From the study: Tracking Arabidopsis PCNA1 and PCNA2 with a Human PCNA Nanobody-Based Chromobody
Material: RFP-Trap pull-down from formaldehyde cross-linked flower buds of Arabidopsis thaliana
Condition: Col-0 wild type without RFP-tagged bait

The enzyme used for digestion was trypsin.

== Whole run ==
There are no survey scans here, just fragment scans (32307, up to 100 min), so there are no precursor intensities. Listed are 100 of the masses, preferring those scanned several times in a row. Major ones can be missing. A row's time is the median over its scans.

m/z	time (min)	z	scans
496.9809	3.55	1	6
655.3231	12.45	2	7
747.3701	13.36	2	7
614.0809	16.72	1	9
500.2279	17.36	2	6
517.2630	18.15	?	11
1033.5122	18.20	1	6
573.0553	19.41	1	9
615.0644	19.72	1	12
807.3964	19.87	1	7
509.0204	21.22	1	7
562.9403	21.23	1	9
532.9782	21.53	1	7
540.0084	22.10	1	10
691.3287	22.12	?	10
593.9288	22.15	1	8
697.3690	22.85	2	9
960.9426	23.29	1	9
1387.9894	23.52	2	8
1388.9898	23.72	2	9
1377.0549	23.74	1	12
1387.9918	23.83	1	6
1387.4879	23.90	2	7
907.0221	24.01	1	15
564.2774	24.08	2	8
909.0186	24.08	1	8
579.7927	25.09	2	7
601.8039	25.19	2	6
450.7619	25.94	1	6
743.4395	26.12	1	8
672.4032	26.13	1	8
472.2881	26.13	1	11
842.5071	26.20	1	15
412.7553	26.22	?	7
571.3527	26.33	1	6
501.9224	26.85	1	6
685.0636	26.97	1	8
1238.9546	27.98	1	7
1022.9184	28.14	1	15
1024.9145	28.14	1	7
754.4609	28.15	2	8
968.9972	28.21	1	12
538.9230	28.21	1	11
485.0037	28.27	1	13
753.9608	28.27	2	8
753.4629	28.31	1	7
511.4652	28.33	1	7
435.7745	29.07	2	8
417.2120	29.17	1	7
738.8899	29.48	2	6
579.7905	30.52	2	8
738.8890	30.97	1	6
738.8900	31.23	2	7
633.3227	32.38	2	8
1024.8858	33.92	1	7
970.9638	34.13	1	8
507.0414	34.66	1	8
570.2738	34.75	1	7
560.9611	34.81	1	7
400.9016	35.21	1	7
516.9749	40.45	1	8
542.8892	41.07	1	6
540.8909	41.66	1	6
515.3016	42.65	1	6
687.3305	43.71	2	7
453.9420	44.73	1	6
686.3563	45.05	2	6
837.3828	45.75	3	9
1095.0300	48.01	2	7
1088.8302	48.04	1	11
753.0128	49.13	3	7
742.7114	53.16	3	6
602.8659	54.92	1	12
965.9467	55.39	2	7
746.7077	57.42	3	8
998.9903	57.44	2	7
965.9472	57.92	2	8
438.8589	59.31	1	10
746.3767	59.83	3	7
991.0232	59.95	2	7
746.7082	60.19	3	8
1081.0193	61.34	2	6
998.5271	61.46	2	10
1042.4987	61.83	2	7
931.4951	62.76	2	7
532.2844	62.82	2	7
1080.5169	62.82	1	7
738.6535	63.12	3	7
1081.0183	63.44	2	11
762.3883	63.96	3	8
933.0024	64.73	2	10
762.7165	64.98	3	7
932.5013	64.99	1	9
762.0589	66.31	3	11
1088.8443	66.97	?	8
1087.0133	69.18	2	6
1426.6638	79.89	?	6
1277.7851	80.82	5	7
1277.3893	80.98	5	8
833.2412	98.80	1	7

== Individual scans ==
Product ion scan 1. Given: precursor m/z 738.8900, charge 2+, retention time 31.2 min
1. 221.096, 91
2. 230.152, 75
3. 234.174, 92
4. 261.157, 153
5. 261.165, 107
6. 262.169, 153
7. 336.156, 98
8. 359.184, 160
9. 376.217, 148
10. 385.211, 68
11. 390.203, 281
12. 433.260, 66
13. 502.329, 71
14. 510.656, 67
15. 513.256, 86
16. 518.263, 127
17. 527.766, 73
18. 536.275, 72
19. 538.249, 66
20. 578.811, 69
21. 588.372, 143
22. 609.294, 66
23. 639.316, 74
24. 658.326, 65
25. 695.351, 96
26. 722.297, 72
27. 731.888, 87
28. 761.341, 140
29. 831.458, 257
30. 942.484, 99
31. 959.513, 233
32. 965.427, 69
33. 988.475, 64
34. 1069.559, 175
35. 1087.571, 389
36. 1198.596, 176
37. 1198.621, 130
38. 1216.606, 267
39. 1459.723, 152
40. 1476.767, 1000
Sequence: FLEQQNQVLETK
How sure: 90%
Fragment assignments:
* 1476.767 = parent
* 1087.571 = y_9
* 390.203 = b_3
* 1216.606 = y_10
* 831.458 = y_7
* 959.513 = y_8
* 1198.596 = y_10-H2O
* 1069.559 = y_9-H2O
* 261.157 = b_2
* 518.263 = b_4
* 942.484 = y_8-NH3
* 230.152 = y_2-H2O

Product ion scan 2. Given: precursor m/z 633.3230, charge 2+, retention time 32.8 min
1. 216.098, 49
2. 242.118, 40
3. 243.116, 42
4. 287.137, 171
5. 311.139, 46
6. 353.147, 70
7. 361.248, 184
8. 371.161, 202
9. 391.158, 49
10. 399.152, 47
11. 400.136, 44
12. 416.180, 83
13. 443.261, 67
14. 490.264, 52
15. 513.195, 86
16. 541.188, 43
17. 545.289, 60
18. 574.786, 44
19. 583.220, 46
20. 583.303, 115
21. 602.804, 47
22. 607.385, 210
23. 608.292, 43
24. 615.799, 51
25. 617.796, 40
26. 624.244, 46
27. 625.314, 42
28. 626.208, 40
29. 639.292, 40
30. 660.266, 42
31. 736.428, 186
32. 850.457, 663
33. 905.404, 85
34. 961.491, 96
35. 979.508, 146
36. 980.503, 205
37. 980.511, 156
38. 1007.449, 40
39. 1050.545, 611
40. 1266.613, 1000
Sequence: TNAENEFVTIK
How sure: 99%
Fragment assignments:
* 850.457 = y_7
* 1050.545 = y_9
* 607.385 = y_5
* 736.428 = y_6
* 361.248 = y_3
* 287.137 = b_3
* 980.511 = y_8 M+1
* 979.508 = y_8
* 961.491 = y_8-H2O
* 513.195 = b_5-NH3
* 905.404 = b_8
* 416.180 = b_4
* 490.264 = y_8++
* 216.098 = b_2
* 399.152 = b_4-NH3

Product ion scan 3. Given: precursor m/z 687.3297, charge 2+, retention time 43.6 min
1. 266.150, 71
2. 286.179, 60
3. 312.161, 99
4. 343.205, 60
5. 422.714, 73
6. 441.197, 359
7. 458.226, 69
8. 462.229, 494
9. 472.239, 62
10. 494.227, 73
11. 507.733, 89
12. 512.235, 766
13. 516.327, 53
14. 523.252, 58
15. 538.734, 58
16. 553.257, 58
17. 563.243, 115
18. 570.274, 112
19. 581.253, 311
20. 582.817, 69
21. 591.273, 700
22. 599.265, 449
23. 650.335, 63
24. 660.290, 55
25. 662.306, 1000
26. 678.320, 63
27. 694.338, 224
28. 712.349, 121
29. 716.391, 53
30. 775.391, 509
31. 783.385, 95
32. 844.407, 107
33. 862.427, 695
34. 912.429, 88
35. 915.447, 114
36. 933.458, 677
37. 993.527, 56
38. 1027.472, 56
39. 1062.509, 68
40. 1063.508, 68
Sequence: [Gln->pyro-Glu]-QSLEASLAETEGR
How sure: 99%
Fragment assignments:
* 662.306 = y_6
* 512.235 = b_5
* 591.273 = y_5
* 862.427 = y_8
* 933.458 = y_9
* 775.391 = y_7
* 462.229 = y_4
* 599.265 = b_6
* 441.197 = b_4
* 581.253 = b_6-H2O
* 694.338 = b_7-H2O
* 712.349 = b_7
* 915.447 = y_9-H2O
* 844.407 = y_8-H2O
* 783.385 = b_8
* 912.429 = b_9
* 494.227 = b_5-H2O
* 422.714 = y_8-H2O++
* 458.226 = y_9-H2O++
* 1062.509 = y_10
* 1063.508 = y_10 M+1
* 678.320 = parent-H2O++

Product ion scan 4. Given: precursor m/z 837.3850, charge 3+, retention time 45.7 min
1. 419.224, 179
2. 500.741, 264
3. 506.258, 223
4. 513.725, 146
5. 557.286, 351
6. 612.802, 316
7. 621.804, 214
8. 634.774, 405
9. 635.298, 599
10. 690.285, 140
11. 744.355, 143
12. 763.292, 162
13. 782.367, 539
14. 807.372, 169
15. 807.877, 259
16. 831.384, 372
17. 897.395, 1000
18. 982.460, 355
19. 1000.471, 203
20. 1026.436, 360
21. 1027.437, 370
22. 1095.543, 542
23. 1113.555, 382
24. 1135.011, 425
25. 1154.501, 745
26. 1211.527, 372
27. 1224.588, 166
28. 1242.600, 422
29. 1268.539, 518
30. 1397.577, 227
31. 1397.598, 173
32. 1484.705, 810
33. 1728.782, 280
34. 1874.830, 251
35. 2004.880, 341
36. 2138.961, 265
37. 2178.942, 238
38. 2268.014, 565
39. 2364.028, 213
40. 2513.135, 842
Sequence: EIETYHNLLEGGQEDFESSGAGK
How sure: 99%
Fragment assignments:
* 897.395 = y_9
* 1484.705 = b_13
* 1154.501 = y_11
* 635.298 = y_7
* 2268.014 = y_21
* 1095.543 = b_9-H2O
* 782.367 = y_8
* 1268.539 = y_13
* 1242.600 = b_10
* 634.774 = y_13++
* 1113.555 = b_9
* 831.384 = parent-H2O+++
* 1211.527 = y_12
* 1027.437 = y_10 M+1
* 1026.436 = y_10
* 982.460 = b_8-H2O
* 557.286 = b_9++
* 2004.880 = b_17
* 612.802 = b_10-H2O++
* 1728.782 = b_15
* 2138.961 = y_20
* 500.741 = b_8++
* 807.877 = b_14++ M+1
* 1874.830 = y_18
* 2178.942 = b_19
* 1397.577 = y_14
* 506.258 = y_6
* 621.804 = b_10++
* 2364.028 = b_22
* 1000.471 = b_8
* 419.224 = y_5
* 807.372 = b_14++
* 1224.588 = b_10-H2O
* 513.725 = y_10++
* 690.285 = y_14-H2O++

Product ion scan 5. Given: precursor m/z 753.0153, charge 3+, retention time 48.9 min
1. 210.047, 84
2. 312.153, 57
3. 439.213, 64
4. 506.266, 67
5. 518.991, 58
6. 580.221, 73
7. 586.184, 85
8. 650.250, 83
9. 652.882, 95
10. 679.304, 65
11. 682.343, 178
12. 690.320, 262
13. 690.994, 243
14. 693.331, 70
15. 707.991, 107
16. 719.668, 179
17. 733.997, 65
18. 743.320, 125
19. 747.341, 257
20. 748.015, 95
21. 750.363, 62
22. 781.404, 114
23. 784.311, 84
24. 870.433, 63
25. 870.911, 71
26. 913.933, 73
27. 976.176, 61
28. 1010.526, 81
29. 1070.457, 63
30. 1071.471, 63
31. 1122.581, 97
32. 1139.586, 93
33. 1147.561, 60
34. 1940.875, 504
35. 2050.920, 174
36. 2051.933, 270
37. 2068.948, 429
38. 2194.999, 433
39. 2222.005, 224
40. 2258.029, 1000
Sequence: TSQNSELNN[Deamidated]MQDLVEDYKK
How sure: 20%
Other contenders: TSQNSELN[Deamidated]NMQDLVEDYKK (15%); TSQNSELNNMQ[Deamidated]DLVEDYKK (10%); TSQN[Deamidated]SELNNMQDLVEDYKK (5%)
The site of the modification is ambiguous.
Fragment assignments, assuming the first:
* 1940.875 = y_16
* 2068.948 = y_17
* 2051.933 = y_17-NH3
* 690.320 = y_17+++
* 747.341 = parent-NH3+++
* 682.343 = y_5
* 2050.920 = y_17-H2O
* 743.320 = b_7-NH3
* 781.404 = y_6
* 913.933 = y_15++

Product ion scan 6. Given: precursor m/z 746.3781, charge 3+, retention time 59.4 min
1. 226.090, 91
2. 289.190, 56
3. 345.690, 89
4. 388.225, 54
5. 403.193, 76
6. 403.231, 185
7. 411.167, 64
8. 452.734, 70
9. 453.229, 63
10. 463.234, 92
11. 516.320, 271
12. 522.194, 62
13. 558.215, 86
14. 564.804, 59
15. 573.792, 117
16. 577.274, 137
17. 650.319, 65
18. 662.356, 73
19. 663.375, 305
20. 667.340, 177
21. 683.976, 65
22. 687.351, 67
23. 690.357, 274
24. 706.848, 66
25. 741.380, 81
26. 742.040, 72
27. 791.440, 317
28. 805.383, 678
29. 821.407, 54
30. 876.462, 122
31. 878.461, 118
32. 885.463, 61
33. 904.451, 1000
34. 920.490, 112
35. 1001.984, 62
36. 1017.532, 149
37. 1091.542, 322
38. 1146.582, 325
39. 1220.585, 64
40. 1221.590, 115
Sequence: [Delta:H(2)C(2)]-LGEHNIDVLEGNEQFINAAK
How sure: 75%
Fragment assignments:
* 904.451 = b_8
* 805.383 = b_7
* 1146.582 = b_10
* 1091.542 = y_10
* 791.440 = y_7
* 663.375 = y_6
* 690.357 = b_6
* 516.320 = y_5
* 403.231 = y_4
* 667.340 = y_12++
* 1017.532 = b_9
* 577.274 = b_5
* 876.462 = a_8
* 573.792 = b_10++
* 920.490 = y_8
* 463.234 = b_4
* 403.193 = b_7++
* 452.734 = b_8++
* 650.319 = b_12-H2O++
* 1220.585 = y_11
* 1001.984 = b_18-NH3++
* 289.190 = y_3

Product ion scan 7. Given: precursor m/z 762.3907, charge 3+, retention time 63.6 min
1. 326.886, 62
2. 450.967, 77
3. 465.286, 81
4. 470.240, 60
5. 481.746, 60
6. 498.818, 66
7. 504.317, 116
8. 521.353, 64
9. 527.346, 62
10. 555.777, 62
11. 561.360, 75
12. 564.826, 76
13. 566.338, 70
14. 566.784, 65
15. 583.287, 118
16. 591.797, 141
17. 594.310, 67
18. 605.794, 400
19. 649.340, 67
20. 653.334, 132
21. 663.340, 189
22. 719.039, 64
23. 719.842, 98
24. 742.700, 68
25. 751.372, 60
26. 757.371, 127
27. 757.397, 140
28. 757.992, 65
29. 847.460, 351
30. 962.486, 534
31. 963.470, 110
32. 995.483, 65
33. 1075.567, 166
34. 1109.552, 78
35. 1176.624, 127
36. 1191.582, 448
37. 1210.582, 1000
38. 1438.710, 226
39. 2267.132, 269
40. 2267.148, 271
Sequence: VEESSMPVLHTLDIRDC[Carbamidomethyl]RK
How sure: 60%
Fragment assignments:
* 1210.582 = b_11
* 962.486 = y_7
* 605.794 = b_11++
* 847.460 = y_6
* 1075.567 = y_8
* 653.334 = b_12-H2O++
* 1176.624 = y_9
* 719.842 = b_13++
* 465.286 = internal-LHTL
* 481.746 = y_7++

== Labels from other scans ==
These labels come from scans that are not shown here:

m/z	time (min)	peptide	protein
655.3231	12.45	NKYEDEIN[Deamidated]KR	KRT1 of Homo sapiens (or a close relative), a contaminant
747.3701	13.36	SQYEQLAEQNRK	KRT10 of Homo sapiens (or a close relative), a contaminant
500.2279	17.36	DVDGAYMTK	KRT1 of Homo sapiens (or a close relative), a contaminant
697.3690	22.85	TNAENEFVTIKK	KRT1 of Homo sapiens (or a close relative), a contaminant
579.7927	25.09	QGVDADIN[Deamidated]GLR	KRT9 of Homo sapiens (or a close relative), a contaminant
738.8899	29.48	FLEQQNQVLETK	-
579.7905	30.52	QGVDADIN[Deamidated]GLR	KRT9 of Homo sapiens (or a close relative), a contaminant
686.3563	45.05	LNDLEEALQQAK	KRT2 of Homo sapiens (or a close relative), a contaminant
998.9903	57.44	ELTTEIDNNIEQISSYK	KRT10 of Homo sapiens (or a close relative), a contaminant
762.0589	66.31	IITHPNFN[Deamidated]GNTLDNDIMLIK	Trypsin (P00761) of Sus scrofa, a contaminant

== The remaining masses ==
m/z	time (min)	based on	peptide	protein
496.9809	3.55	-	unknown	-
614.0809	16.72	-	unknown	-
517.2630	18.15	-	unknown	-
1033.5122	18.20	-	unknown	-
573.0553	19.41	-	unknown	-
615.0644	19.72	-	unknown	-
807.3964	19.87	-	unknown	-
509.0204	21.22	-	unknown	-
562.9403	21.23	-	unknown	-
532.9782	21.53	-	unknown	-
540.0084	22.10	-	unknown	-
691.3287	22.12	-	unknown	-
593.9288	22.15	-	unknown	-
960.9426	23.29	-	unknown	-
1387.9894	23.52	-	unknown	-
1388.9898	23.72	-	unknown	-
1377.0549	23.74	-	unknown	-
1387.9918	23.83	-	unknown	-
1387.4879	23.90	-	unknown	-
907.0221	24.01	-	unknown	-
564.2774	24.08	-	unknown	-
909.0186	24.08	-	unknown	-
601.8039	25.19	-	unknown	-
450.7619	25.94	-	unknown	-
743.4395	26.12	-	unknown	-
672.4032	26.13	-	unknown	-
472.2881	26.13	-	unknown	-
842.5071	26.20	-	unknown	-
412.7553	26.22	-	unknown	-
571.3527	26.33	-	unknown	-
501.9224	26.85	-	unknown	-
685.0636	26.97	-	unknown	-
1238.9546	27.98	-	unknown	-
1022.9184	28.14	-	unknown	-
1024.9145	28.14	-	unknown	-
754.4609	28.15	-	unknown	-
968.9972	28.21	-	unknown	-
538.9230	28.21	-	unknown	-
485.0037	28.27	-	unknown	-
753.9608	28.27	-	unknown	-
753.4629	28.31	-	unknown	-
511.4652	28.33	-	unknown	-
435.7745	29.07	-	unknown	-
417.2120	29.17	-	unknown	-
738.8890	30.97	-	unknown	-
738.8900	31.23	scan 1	FLEQQNQVLETK	-
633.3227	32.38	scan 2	TNAENEFVTIK	KRT1 of Homo sapiens (or a close relative), a contaminant
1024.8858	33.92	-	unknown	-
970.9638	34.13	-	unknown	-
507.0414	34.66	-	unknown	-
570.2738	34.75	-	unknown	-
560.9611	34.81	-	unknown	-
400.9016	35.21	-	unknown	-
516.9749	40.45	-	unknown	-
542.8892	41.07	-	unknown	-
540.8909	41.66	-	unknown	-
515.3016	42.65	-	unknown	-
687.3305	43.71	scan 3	[Gln->pyro-Glu]-QSLEASLAETEGR	KRT10 of Homo sapiens (or a close relative), a contaminant
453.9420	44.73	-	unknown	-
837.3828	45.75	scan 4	EIETYHNLLEGGQEDFESSGAGK	KRT9 of Homo sapiens (or a close relative), a contaminant
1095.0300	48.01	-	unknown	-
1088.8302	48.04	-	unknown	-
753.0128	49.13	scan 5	TSQNSELNN[Deamidated]MQDLVEDYKK (only a guess)	KRT2 of Homo sapiens (or a close relative), a contaminant, if the peptide is right
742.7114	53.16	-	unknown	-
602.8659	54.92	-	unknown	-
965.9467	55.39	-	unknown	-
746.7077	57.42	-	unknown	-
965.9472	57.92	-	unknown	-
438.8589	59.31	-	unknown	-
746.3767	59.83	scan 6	[Delta:H(2)C(2)]-LGEHNIDVLEGNEQFINAAK (uncertain)	Trypsin (P00761) of Sus scrofa, a contaminant, if the peptide is right
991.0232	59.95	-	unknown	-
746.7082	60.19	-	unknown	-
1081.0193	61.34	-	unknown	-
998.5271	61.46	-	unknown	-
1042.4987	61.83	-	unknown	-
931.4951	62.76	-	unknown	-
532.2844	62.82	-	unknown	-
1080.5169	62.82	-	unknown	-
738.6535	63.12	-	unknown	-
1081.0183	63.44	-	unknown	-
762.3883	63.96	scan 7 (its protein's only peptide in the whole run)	VEESSMPVLHTLDIRDC[Carbamidomethyl]RK (uncertain)	RDL6, if the peptide is right (rests on one peptide)
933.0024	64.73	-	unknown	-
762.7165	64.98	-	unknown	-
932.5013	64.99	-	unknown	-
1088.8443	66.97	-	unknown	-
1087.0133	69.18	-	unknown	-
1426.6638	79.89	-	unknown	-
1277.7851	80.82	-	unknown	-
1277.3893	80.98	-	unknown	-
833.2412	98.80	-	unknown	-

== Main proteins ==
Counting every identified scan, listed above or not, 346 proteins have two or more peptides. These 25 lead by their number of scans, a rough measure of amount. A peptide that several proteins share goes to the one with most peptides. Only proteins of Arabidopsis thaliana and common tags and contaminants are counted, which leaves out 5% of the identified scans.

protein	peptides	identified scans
Keratin, type II cytoskeletal 1 (KRT1, P04264, Homo sapiens), a common contaminant	90	467
Keratin, type I cytoskeletal 10 (KRT10, P13645, Homo sapiens), a common contaminant	70	315
Keratin, type I cytoskeletal 9 (KRT9, P35527, Homo sapiens), a common contaminant	77	246
Keratin, type II cytoskeletal 2 epidermal (KRT2, P35908, Homo sapiens), a common contaminant	62	220
Trypsin (P00761, Sus scrofa), a common contaminant	14	143
Keratin, type I cytoskeletal 14 (KRT14, P02533, Homo sapiens), a common contaminant	30	71
Keratin, type II cytoskeletal 6A (KRT6A, P02538, Homo sapiens), a common contaminant	29	59
Keratin, type II cytoskeletal 5 (KRT5, P13647, Homo sapiens), a common contaminant	22	52
Keratin, type I cytoskeletal 16 (KRT16, P08779, Homo sapiens), a common contaminant	15	27
Desmoglein-1 (DSG1, Q02413, Homo sapiens), a common contaminant	12	27
Ribulose bisphosphate carboxylase large chain (rbcL, O03042)	15	21
Filaggrin-2 (FLG2, Q5D862, Homo sapiens), a common contaminant	9	19
T-complex protein 1 subunit eta (CCT7, Q9SF16)	12	18
Elongation factor 2 (LOS1, Q9ASR1)	12	17
Small ribosomal subunit protein eS4z (RPS4A, Q93VH9) (or a close relative)	11	17
Vegetative storage protein 1 (VSP1, O49195)	7	17
Polyprotein of EF-Ts, chloroplastic (PETs, Q9SZD6)	11	16
Keratin, type I cytoskeletal 17 (KRT17, Q04695, Homo sapiens), a common contaminant	11	16
Albumin (ALB, P02768, Homo sapiens), a common contaminant	13	15
ATP synthase subunit beta, chloroplastic (atpB, P19366)	12	15
Large ribosomal subunit protein uL4y (RPL4D, P49691)	11	15
Large ribosomal subunit protein uL3z (ARP1, P17094)	10	15
Chaperone protein ClpC1, chloroplastic (CLPC1, Q9FI56)	13	14
DEAD-box ATP-dependent RNA helicase 3, chloroplastic (RH3, Q8L7S8)	11	14
Beta-galactosidase (lacZ, P00722, Escherichia coli)	10	14